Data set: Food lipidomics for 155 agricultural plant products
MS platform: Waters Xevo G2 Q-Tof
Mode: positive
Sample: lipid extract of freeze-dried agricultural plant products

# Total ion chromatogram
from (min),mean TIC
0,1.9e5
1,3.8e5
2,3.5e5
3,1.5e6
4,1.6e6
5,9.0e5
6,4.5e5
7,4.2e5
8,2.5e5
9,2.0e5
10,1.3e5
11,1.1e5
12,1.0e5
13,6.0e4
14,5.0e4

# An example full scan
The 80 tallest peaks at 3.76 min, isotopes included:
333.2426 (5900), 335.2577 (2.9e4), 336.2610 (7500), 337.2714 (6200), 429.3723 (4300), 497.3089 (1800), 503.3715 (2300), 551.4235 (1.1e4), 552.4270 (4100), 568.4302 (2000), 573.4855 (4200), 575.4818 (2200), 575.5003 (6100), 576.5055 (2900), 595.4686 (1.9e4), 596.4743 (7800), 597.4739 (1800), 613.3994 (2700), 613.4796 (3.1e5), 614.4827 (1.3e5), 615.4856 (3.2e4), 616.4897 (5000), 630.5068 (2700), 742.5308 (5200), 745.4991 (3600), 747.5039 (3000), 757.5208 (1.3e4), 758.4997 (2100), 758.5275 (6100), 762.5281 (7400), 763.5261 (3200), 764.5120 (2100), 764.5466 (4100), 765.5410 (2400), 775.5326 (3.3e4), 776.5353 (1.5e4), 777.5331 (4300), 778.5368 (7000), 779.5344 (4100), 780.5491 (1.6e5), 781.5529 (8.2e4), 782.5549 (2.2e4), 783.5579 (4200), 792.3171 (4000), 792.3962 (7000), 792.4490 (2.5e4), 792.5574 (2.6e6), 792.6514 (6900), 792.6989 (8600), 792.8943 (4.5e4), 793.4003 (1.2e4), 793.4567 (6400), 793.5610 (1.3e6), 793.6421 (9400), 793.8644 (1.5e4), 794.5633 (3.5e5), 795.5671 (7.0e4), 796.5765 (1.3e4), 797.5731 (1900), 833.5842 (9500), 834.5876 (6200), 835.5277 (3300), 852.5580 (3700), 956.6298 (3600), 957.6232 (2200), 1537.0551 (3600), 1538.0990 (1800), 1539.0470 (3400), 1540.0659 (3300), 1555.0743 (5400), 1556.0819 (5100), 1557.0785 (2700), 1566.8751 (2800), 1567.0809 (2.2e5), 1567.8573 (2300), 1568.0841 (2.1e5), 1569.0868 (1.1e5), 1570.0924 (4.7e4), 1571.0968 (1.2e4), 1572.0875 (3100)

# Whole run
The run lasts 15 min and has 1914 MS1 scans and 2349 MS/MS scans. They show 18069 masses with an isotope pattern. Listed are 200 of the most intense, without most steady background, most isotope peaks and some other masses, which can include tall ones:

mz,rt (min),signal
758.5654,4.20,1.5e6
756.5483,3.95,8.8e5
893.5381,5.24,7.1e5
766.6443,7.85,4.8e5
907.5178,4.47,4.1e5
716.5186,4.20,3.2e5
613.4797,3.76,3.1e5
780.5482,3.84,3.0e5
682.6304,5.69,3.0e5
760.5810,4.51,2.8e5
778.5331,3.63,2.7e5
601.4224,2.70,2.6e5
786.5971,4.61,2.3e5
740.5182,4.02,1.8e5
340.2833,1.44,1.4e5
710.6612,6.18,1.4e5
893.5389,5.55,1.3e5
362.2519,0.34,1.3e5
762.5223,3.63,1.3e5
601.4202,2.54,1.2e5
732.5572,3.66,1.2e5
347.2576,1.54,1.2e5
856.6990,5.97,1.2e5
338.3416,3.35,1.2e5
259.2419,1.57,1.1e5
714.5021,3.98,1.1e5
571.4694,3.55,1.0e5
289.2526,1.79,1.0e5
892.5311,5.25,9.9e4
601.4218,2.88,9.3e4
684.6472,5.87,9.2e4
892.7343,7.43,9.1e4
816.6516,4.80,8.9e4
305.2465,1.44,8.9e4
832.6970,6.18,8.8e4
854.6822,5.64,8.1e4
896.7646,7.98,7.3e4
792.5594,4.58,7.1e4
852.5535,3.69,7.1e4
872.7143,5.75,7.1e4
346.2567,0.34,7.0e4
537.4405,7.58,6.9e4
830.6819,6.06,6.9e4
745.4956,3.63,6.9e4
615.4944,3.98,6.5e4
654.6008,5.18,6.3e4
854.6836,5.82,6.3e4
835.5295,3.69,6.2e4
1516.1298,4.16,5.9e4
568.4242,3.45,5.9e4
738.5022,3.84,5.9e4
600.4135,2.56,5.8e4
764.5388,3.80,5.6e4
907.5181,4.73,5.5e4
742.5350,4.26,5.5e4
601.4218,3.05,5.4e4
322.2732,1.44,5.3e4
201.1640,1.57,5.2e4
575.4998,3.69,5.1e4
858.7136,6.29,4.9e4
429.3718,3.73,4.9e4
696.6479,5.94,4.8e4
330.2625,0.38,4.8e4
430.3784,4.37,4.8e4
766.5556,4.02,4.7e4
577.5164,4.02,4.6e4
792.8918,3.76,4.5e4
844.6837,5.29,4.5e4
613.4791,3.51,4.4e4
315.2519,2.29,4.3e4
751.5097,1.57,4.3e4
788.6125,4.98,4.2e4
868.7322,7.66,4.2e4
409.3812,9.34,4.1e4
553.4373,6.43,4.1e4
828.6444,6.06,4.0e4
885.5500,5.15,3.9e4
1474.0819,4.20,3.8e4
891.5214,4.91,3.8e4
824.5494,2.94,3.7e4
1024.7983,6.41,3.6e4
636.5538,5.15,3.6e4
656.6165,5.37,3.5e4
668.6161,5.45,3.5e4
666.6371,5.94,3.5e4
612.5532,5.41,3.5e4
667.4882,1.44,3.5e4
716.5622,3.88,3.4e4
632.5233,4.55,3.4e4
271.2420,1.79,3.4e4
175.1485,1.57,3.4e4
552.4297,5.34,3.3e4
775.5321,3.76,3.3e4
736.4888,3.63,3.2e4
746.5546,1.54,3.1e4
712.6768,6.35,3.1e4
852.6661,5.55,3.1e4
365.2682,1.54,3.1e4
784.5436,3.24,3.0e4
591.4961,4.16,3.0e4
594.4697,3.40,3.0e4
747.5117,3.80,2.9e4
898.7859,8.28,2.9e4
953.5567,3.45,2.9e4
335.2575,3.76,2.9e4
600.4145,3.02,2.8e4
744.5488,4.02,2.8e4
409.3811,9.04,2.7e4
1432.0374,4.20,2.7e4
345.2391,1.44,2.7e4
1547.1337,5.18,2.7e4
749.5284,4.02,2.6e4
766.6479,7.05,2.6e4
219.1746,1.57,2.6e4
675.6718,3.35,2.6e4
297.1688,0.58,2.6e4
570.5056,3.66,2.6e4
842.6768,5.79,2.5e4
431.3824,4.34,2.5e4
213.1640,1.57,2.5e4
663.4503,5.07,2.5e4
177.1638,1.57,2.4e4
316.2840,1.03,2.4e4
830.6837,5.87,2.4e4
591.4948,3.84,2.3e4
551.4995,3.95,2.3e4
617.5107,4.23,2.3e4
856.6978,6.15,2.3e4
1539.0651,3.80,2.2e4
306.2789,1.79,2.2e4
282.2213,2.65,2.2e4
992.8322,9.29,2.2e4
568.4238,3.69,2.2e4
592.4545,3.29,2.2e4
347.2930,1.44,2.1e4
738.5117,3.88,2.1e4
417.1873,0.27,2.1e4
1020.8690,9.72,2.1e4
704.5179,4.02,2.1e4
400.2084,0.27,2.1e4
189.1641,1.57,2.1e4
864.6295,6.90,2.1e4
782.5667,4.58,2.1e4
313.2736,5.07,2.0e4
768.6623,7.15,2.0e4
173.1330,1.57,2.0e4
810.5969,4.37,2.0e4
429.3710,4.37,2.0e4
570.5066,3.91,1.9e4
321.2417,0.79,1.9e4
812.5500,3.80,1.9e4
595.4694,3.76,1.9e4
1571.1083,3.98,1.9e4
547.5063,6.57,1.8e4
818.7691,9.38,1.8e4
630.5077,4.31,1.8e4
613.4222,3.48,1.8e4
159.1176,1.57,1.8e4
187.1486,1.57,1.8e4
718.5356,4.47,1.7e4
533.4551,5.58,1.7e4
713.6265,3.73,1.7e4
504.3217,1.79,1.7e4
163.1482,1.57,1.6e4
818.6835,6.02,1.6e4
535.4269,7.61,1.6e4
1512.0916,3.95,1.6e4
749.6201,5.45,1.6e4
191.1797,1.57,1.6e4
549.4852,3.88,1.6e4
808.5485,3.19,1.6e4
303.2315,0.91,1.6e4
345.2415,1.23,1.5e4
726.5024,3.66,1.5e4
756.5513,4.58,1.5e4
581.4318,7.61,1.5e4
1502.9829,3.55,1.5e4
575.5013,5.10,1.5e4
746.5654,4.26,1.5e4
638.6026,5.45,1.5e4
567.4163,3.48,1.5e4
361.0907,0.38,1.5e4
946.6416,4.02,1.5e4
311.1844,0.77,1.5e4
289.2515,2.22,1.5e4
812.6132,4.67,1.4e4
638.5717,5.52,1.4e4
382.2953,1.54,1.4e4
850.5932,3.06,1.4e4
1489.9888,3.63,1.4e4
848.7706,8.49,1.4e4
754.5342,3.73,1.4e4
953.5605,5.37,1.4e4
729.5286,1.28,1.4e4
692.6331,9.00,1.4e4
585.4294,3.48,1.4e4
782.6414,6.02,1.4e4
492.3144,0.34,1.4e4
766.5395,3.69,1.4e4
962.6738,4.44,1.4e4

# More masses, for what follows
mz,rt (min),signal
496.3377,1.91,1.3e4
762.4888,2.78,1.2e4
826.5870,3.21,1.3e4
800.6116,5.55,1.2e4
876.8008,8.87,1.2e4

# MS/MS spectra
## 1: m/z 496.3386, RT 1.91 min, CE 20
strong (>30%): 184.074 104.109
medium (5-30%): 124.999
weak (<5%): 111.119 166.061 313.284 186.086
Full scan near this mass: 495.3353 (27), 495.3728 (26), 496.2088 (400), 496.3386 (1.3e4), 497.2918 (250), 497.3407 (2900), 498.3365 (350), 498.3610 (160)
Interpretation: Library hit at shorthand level: LPC 16:0 | C24H50NO7P | [M+H]+.
Peaks:
  124.999: C2H6O4P+
  166.061: C5H13NO3P+

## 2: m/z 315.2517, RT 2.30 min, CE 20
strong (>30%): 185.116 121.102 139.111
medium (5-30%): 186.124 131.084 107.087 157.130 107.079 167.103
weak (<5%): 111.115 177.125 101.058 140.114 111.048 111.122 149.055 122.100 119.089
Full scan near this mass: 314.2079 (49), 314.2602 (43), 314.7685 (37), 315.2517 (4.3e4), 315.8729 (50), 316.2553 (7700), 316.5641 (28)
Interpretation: Formula C18H34O4, ion [M+H]+. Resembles Dibutyl sebacate (CCCCOC(=O)CCCCCCCCC(=O)OCCCC) but not peak for peak; possibly an isomer. Belongs to Fatty Acyls.
Peaks:
  107.087: C8H11+
  111.115: C8H15+
  131.084: C10H11+
  139.111: C9H15O+ (loss of C9H20O3)
  185.116: C10H17O3+ (loss of C8H18O)

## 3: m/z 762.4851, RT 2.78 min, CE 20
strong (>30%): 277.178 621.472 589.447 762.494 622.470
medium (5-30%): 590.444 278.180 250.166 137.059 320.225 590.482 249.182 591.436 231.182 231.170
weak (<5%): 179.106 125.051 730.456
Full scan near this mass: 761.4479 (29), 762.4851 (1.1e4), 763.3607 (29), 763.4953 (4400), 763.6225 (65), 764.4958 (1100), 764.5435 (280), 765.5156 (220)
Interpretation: Tentatively the lipid PE 34:3;O3 (C39H72NO11P, [M+H]+). Confidence 0.56.
Peaks:
  137.059: C8H9O2+
  179.106: C11H15O2+
  250.166: C11H24NO5+
  277.178: C17H25O3+
  320.225: C19H30NO3+
  589.447: C36H61O6+
  590.444: C35H60NO6+
  590.482: C36H64NO5+ (loss of C3H9O6P)
  591.436: C32H64O7P+ (loss of C7H9NO4)
  621.472: C37H65O7+ (loss of C2H8NO4P)
  622.470: C36H64NO7+ (loss of C3H9O4P)
  762.494: C39H73NO11P+ precursor

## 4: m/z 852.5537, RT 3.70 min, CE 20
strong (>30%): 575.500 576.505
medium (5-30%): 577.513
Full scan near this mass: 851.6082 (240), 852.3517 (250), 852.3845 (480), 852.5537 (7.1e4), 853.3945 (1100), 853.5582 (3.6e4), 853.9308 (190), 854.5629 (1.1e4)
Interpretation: Fragments are those of a phosphatidylinositol. Mass fits PI 34:2, C43H79O13P, as [M+NH4]+.

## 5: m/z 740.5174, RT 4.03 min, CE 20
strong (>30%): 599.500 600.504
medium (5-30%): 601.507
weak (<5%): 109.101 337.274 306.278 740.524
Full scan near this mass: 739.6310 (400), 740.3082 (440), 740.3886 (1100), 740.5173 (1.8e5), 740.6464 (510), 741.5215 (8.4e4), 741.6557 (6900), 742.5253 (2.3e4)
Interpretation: Level 3: PE 36:4 | C41H74NO8P | [M+H]+.
Peaks:
  109.101: C8H13+
  337.274: C21H37O3+
  599.500: C39H67O4+ (loss of C2H8NO4P)
  740.524: C41H75NO8P+ precursor

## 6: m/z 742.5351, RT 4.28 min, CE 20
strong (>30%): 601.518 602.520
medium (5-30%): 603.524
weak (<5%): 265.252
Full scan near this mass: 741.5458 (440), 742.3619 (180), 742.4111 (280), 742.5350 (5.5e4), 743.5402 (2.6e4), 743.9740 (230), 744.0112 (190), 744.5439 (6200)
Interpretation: [M+H]+ of PE 36:3, C41H76NO8P (rule-based lipid annotation).
Peaks:
  601.518: C39H69O4+ (loss of C2H8NO4P)

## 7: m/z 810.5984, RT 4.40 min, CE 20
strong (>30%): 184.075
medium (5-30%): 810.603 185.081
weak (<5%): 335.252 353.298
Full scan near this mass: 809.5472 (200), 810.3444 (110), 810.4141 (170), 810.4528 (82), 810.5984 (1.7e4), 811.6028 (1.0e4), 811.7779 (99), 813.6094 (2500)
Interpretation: phosphatidylcholine; PC 38:4; C46H84NO8P; [M+H]+.

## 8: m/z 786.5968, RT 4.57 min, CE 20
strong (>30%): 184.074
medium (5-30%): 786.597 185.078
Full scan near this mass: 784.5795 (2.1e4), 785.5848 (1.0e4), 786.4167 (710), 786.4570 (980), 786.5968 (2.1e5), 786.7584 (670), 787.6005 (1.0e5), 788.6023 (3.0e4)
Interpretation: phosphatidylcholine; PC 36:2; C44H84NO8P; [M+H]+. Sum composition; the individual chains are not resolved.

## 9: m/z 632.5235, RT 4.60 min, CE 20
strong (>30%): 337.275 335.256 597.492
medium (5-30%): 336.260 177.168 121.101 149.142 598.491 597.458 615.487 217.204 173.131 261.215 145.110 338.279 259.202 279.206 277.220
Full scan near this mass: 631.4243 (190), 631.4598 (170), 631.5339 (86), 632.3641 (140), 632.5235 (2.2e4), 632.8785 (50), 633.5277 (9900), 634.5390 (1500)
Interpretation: Level 3: DG 18:2_18:3 | C39H66O5 | [M+NH4]+.
Peaks:
  173.131: C13H17+
  335.256: C21H35O3+
  337.275: C21H37O3+
  597.492: C39H65O4+ (loss of H2O + NH3)

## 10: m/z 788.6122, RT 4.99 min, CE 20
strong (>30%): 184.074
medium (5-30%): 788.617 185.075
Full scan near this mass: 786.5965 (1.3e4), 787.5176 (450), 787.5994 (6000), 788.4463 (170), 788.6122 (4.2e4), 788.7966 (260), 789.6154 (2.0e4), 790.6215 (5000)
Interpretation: [M+H]+ of PC 36:1, C44H86NO8P (rule-based lipid annotation).

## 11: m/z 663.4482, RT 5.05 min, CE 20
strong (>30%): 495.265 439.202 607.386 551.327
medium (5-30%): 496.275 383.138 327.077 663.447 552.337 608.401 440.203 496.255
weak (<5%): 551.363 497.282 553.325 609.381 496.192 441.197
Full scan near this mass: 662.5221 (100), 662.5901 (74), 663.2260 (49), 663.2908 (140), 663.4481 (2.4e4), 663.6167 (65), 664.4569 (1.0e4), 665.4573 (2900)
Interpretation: [M+H]+ of Tris(2,4-di-tert-butylphenyl)phosphate (C42H63O4P); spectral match. CC(C)(C)c1ccc(OP(=O)(Oc2ccc(C(C)(C)C)cc2C(C)(C)C)Oc2ccc(C(C)(C)C)cc2C(C)(C)C)c(C(C)(C)C)c1.
Peaks:
  383.138: C22H24O4P+
  439.202: C26H32O4P+
  495.265: C30H40O4P+ (loss of C12H24)
  551.327: C34H48O4P+ (loss of C8H16)
  663.447: C42H64O4P+ precursor

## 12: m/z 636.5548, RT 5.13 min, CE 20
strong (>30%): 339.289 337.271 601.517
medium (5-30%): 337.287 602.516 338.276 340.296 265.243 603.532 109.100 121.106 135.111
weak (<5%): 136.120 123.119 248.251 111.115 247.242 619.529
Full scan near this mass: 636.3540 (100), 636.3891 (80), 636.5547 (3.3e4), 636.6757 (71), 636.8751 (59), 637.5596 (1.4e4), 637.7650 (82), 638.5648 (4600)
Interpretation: Level 3: DG 18:1_18:2 | C39H70O5 | [M+NH4]+.
Peaks:
  109.100: C8H13+
  337.271: C21H37O3+
  337.287: C25H37+
  339.289: C21H39O3+
  601.517: C39H69O4+ (loss of H2O + NH3)
  602.516: C38H68NO4+

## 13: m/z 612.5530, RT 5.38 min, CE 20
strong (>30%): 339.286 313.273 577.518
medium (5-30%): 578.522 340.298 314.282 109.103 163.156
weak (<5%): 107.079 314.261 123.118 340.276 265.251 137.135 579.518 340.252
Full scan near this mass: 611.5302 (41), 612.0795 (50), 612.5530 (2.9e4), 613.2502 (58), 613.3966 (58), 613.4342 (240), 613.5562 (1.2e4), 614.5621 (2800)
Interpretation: Fragments are those of a diacylglycerol. Mass fits DG 16:0_18:1, C37H70O5, as [M+NH4]+.
Peaks:
  123.118: C9H15+
  313.273: C19H37O3+
  314.282: C22H36N+
  339.286: C21H39O3+
  577.518: C37H69O4+ (loss of H2O + NH3)

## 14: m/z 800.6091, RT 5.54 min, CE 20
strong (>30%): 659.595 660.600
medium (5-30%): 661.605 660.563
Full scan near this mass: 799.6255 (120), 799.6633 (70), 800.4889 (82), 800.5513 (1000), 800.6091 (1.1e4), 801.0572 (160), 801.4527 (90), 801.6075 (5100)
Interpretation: [M+H]+ of PE 40:2, C45H86NO8P. Confidence 0.98.
Peaks:
  659.595: C43H79O4+ (loss of C2H8NO4P)

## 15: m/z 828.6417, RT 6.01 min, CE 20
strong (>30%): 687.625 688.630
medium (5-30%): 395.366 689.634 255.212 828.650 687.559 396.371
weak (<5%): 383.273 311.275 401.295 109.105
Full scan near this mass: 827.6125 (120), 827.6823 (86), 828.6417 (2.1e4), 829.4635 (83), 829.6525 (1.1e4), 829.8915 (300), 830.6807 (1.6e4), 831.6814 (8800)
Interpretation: Level 3: PE 42:2 | C47H90NO8P | [M+H]+.
Peaks:
  255.212: C19H27+
  311.275: C23H35+
  395.366: C29H47+
  687.625: C45H83O4+ (loss of C2H8NO4P)
  828.650: C47H91NO8P+ precursor

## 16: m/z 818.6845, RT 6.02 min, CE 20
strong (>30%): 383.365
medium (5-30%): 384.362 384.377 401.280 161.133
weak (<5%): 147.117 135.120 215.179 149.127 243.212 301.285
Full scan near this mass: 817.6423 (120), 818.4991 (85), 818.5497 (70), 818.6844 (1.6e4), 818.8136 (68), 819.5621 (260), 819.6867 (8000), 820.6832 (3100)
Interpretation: Formula C50H88O7, ion [M+NH4]+. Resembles Glucopyranoside, (3beta,24R)-ergost-5-en-3-yl, 6-hexadecanoate (CCCCCCCCCCCCCCCC(=O)OCC1OC(OC2CCC3(C)C(=CCC4C3CCC3(C)C(C(C)CCC(C)C(C)C)CCC43)C2)C(O)C(O)C1O) but not peak for peak; possibly an isomer. Chain, branch and double-bond positions are not determined. Class: Lipids and lipid-like molecules / Steroids and steroid derivatives.
Peaks:
  147.117: C11H15+
  161.133: C12H17+
  215.179: C16H23+
  243.212: C18H27+
  383.365: C28H47+

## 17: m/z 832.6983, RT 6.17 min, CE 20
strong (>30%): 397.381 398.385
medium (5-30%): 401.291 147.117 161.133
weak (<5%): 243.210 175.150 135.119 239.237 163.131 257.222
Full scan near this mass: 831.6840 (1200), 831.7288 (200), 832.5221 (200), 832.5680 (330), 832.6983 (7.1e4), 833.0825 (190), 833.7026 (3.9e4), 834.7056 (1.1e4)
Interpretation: Level 2: Sitoindoside I | C51H90O7 | [M+NH4]+ | CCCCCCCCCCCCCCCC(=O)OCC1OC(OC2CCC3(C)C(=CCC4C3CCC3(C)C(C(C)CCC(CC)C(C)C)CCC43)C2)C(O)C(O)C1O Chain isomers are possible.
Peaks:
  135.119: C10H15+
  147.117: C11H15+
  161.133: C12H17+
  175.150: C13H19+
  239.237: C16H31O+
  243.210: C18H27+
  397.381: C29H49+
  401.291: C22H41O6+

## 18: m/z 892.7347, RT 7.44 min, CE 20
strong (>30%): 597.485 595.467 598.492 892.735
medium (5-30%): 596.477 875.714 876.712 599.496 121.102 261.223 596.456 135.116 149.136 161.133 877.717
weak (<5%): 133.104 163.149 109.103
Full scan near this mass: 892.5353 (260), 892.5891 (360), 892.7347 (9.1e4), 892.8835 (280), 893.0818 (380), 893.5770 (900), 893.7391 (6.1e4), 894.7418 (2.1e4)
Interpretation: [M+NH4]+ of TG 54:8, C57H94O6 (rule-based lipid annotation).
Peaks:
  109.103: C8H13+
  135.116: C10H15+
  161.133: C12H17+
  163.149: C12H19+
  261.223: C18H29O+
  595.467: C39H63O4+
  597.485: C39H65O4+
  875.714: C57H95O6+ (loss of NH3)
  876.712: C56H94NO6+ (loss of CH4)
  892.735: C57H98NO6+ precursor

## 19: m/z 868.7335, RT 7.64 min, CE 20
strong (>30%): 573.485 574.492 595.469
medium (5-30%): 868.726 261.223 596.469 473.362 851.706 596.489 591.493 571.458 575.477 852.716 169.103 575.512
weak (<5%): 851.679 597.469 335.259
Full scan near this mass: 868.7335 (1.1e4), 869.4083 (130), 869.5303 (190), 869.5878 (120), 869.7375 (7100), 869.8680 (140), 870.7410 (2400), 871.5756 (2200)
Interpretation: Lipid: TG 52:6 (C55H94O6, [M+NH4]+).
Peaks:
  261.223: C18H29O+
  335.259: C21H35O3+
  473.362: C30H49O4+
  573.485: C37H65O4+
  591.493: C37H67O5+
  595.469: C39H63O4+
  596.469: C38H62NO4+
  596.489: C35H66NO6+
  851.706: C55H95O6+ (loss of NH3)

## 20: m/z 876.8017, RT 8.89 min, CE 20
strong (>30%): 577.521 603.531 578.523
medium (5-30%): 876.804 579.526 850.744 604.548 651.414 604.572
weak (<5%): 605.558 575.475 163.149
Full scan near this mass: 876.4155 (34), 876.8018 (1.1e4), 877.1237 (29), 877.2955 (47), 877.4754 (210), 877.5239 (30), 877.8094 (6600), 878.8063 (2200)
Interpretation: Level 3: TG 52:2 | C55H102O6 | [M+NH4]+.
Peaks:
  577.521: C37H69O4+
  603.531: C39H71O4+
  604.548: C35H74NO6+
  604.572: C39H74NO3+
  876.804: C55H106NO6+ precursor

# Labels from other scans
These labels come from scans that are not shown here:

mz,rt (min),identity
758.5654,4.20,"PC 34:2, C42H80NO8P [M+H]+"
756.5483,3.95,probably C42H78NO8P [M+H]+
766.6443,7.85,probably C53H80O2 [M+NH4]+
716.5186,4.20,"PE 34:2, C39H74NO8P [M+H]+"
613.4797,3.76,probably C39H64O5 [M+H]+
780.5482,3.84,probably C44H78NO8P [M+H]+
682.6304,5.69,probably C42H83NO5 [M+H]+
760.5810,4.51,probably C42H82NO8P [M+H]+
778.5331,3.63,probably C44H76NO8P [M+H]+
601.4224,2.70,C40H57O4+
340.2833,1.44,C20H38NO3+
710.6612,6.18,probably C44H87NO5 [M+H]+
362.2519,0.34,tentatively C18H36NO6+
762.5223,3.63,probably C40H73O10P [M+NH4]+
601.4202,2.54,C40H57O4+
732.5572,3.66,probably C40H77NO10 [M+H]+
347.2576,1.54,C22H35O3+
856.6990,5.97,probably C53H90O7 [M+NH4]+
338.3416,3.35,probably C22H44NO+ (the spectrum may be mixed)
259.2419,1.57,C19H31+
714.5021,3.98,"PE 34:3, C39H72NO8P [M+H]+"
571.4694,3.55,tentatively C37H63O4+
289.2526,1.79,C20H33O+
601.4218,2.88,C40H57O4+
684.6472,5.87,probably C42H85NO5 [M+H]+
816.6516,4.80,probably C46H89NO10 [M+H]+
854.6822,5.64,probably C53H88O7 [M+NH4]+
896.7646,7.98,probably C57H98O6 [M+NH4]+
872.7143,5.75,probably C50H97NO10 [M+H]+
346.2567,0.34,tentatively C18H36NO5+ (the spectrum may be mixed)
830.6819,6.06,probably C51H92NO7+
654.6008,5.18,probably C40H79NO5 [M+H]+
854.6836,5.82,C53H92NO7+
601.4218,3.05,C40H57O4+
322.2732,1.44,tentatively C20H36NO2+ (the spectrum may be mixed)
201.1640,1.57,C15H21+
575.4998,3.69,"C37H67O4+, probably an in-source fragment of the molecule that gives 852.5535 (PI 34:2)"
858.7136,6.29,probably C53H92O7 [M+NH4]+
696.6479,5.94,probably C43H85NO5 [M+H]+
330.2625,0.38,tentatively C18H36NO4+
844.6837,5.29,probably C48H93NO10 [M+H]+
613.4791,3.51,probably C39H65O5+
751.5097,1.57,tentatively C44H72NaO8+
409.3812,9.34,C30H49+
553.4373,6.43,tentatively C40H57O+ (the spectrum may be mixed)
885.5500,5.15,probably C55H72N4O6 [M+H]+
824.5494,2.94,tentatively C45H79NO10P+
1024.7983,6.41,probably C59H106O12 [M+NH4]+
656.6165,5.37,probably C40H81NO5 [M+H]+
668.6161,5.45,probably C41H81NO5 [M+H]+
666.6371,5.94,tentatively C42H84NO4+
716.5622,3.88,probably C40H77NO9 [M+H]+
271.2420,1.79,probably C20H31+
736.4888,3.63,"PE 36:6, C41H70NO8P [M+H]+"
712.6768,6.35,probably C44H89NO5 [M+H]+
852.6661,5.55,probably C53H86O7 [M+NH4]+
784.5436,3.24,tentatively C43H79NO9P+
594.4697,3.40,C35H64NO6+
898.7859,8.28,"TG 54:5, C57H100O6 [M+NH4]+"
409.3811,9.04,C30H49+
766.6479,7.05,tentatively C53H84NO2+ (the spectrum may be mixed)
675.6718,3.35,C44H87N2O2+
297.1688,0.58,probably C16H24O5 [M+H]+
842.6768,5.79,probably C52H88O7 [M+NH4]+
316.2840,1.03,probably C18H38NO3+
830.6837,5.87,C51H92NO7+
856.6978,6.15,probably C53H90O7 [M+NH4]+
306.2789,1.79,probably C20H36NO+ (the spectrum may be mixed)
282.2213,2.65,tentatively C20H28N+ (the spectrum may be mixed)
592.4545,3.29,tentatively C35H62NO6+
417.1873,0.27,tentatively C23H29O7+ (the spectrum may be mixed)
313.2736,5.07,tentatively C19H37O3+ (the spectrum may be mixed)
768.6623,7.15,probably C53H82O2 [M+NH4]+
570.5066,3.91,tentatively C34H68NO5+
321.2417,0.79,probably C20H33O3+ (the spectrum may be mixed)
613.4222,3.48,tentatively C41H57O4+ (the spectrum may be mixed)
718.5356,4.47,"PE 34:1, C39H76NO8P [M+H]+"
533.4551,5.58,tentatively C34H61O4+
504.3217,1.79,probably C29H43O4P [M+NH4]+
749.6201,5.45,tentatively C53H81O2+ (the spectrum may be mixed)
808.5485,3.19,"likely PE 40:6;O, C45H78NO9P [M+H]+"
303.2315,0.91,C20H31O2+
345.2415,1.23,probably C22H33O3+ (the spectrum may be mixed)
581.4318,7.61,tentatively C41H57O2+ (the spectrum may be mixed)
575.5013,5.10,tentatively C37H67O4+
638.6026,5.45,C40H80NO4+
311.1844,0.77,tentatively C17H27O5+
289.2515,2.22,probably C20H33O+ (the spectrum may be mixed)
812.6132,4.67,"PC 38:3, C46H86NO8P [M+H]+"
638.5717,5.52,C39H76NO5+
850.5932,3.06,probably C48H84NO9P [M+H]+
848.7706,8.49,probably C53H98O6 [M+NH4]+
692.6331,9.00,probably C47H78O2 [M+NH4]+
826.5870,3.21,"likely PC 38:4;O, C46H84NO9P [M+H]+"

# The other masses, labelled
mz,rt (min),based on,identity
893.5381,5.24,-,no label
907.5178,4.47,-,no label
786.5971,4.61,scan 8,"PC 36:2, C44H84NO8P [M+H]+"
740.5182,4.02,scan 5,"PE 36:4, C41H74NO8P [M+H]+"
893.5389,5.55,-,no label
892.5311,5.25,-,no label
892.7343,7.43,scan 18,"TG 54:8, C57H94O6 [M+NH4]+"
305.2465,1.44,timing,probably [M+H-H2O]+ of the molecule that gives 340.2833 (C20H34O3)
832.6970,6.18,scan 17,"putatively Sitoindoside I or an isomer, C51H90O7 [M+NH4]+"
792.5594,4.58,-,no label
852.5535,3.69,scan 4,"PI 34:2, C43H79O13P [M+NH4]+"
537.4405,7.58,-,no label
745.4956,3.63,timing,probably [M+H]+ of the molecule that gives 762.5223 (C40H73O10P)
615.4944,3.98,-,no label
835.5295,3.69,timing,probably [M+H]+ of the molecule that gives 852.5535 (PI 34:2)
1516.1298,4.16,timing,probably [2M+H]+ of the molecule that gives 758.5654 (PC 34:2)
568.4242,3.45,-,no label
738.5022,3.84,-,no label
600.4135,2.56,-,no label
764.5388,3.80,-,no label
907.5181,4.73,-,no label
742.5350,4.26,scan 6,"PE 36:3, C41H76NO8P [M+H]+"
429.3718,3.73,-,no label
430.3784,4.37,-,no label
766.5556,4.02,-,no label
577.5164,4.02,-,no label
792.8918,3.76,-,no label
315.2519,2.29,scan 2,"tentatively Dibutyl sebacate or an isomer, C18H34O4 [M+H]+, usually a lab contaminant"
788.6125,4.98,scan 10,"PC 36:1, C44H86NO8P [M+H]+"
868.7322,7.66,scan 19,"TG 52:6, C55H94O6 [M+NH4]+"
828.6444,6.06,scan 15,"PE 42:2, C47H90NO8P [M+H]+"
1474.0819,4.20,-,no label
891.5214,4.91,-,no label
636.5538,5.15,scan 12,"DG 18:1_18:2, C39H70O5 [M+NH4]+"
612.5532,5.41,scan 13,"DG 16:0_18:1, C37H70O5 [M+NH4]+"
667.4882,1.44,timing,probably [2M+Na]+ of the molecule that gives 340.2833 (C20H34O3)
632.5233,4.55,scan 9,"DG 18:2_18:3, C39H66O5 [M+NH4]+"
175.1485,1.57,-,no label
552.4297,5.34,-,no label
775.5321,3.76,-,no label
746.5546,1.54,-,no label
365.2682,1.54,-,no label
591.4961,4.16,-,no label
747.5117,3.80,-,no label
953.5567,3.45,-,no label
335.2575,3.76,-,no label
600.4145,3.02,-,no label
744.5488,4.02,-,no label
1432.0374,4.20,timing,probably [2M+H]+ of the molecule that gives 716.5186 (PE 34:2)
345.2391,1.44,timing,probably [M+Na]+ of the molecule that gives 340.2833 (C20H34O3)
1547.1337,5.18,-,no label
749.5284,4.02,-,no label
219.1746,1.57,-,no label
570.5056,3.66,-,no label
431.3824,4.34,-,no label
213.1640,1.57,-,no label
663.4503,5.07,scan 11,"putatively Tris(2,4-di-tert-butylphenyl)phosphate, C42H63O4P [M+H]+, usually a lab contaminant"
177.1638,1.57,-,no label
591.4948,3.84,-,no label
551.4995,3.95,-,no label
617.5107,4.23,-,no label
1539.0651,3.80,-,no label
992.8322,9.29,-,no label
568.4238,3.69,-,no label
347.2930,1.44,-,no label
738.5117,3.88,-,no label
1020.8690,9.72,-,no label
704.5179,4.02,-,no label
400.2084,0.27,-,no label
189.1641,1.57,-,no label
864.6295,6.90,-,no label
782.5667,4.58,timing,probably [M+Na]+ of the molecule that gives 760.5810 (C42H82NO8P)
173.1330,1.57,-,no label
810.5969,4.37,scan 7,"PC 38:4, C46H84NO8P [M+H]+"
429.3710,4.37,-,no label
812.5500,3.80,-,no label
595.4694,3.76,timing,probably [M+H-H2O]+ of the molecule that gives 613.4797 (C39H64O5)
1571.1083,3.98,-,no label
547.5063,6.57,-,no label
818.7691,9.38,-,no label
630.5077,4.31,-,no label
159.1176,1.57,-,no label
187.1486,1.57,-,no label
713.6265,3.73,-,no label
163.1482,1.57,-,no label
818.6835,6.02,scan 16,"tentatively Glucopyranoside, (3beta,24R)-ergost-5-en-3-yl, 6-hexadecanoate or an isomer, C50H88O7 [M+NH4]+"
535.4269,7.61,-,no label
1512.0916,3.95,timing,probably [2M+H]+ of the molecule that gives 756.5483 (C42H78NO8P)
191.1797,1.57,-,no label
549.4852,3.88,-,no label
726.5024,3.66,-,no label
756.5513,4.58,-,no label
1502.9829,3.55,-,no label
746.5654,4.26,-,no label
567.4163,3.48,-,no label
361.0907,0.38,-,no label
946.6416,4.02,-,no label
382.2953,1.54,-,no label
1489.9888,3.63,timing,probably [2M+H]+ of the molecule that gives 762.5223 (C40H73O10P)
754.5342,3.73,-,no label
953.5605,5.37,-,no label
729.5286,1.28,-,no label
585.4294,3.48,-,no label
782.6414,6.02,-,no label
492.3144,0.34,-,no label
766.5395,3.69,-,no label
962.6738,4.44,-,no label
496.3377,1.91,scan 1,"putatively LPC 16:0, C24H50NO7P [M+H]+"
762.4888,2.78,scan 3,"tentatively PE 34:3;O3, C39H72NO11P [M+H]+"
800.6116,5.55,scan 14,"PE 40:2, C45H86NO8P [M+H]+"
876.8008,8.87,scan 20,"TG 52:2, C55H102O6 [M+NH4]+"

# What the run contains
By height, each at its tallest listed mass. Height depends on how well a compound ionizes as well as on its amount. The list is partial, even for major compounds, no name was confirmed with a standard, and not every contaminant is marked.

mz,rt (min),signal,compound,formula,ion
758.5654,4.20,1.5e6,PC 34:2,C42H80NO8P,[M+H]+
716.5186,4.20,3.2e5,PE 34:2,C39H74NO8P,[M+H]+
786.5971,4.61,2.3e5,PC 36:2,C44H84NO8P,[M+H]+
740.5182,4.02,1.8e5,PE 36:4,C41H74NO8P,[M+H]+
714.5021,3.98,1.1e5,PE 34:3,C39H72NO8P,[M+H]+
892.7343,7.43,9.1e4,TG 54:8,C57H94O6,[M+NH4]+
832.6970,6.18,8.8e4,putatively Sitoindoside I or an isomer,C51H90O7,[M+NH4]+
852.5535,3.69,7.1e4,PI 34:2,C43H79O13P,[M+NH4]+
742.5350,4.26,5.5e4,PE 36:3,C41H76NO8P,[M+H]+
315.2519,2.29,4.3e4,"tentatively Dibutyl sebacate or an isomer, usually a lab contaminant",C18H34O4,[M+H]+
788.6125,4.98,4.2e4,PC 36:1,C44H86NO8P,[M+H]+
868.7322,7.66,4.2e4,TG 52:6,C55H94O6,[M+NH4]+
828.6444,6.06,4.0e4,PE 42:2,C47H90NO8P,[M+H]+
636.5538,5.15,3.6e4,DG 18:1_18:2,C39H70O5,[M+NH4]+
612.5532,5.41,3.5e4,DG 16:0_18:1,C37H70O5,[M+NH4]+
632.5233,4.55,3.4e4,DG 18:2_18:3,C39H66O5,[M+NH4]+
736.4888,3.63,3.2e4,PE 36:6,C41H70NO8P,[M+H]+
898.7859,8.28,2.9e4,TG 54:5,C57H100O6,[M+NH4]+
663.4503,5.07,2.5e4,"putatively Tris(2,4-di-tert-butylphenyl)phosphate, usually a lab contaminant",C42H63O4P,[M+H]+
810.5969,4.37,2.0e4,PC 38:4,C46H84NO8P,[M+H]+
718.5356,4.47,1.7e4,PE 34:1,C39H76NO8P,[M+H]+
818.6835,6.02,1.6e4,"tentatively Glucopyranoside, (3beta,24R)-ergost-5-en-3-yl, 6-hexadecanoate or an isomer",C50H88O7,[M+NH4]+
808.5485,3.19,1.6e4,likely PE 40:6;O,C45H78NO9P,[M+H]+
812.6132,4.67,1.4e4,PC 38:3,C46H86NO8P,[M+H]+
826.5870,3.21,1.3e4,likely PC 38:4;O,C46H84NO9P,[M+H]+
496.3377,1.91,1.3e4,putatively LPC 16:0,C24H50NO7P,[M+H]+
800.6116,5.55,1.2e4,PE 40:2,C45H86NO8P,[M+H]+
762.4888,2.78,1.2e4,tentatively PE 34:3;O3,C39H72NO11P,[M+H]+
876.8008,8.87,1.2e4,TG 52:2,C55H102O6,[M+NH4]+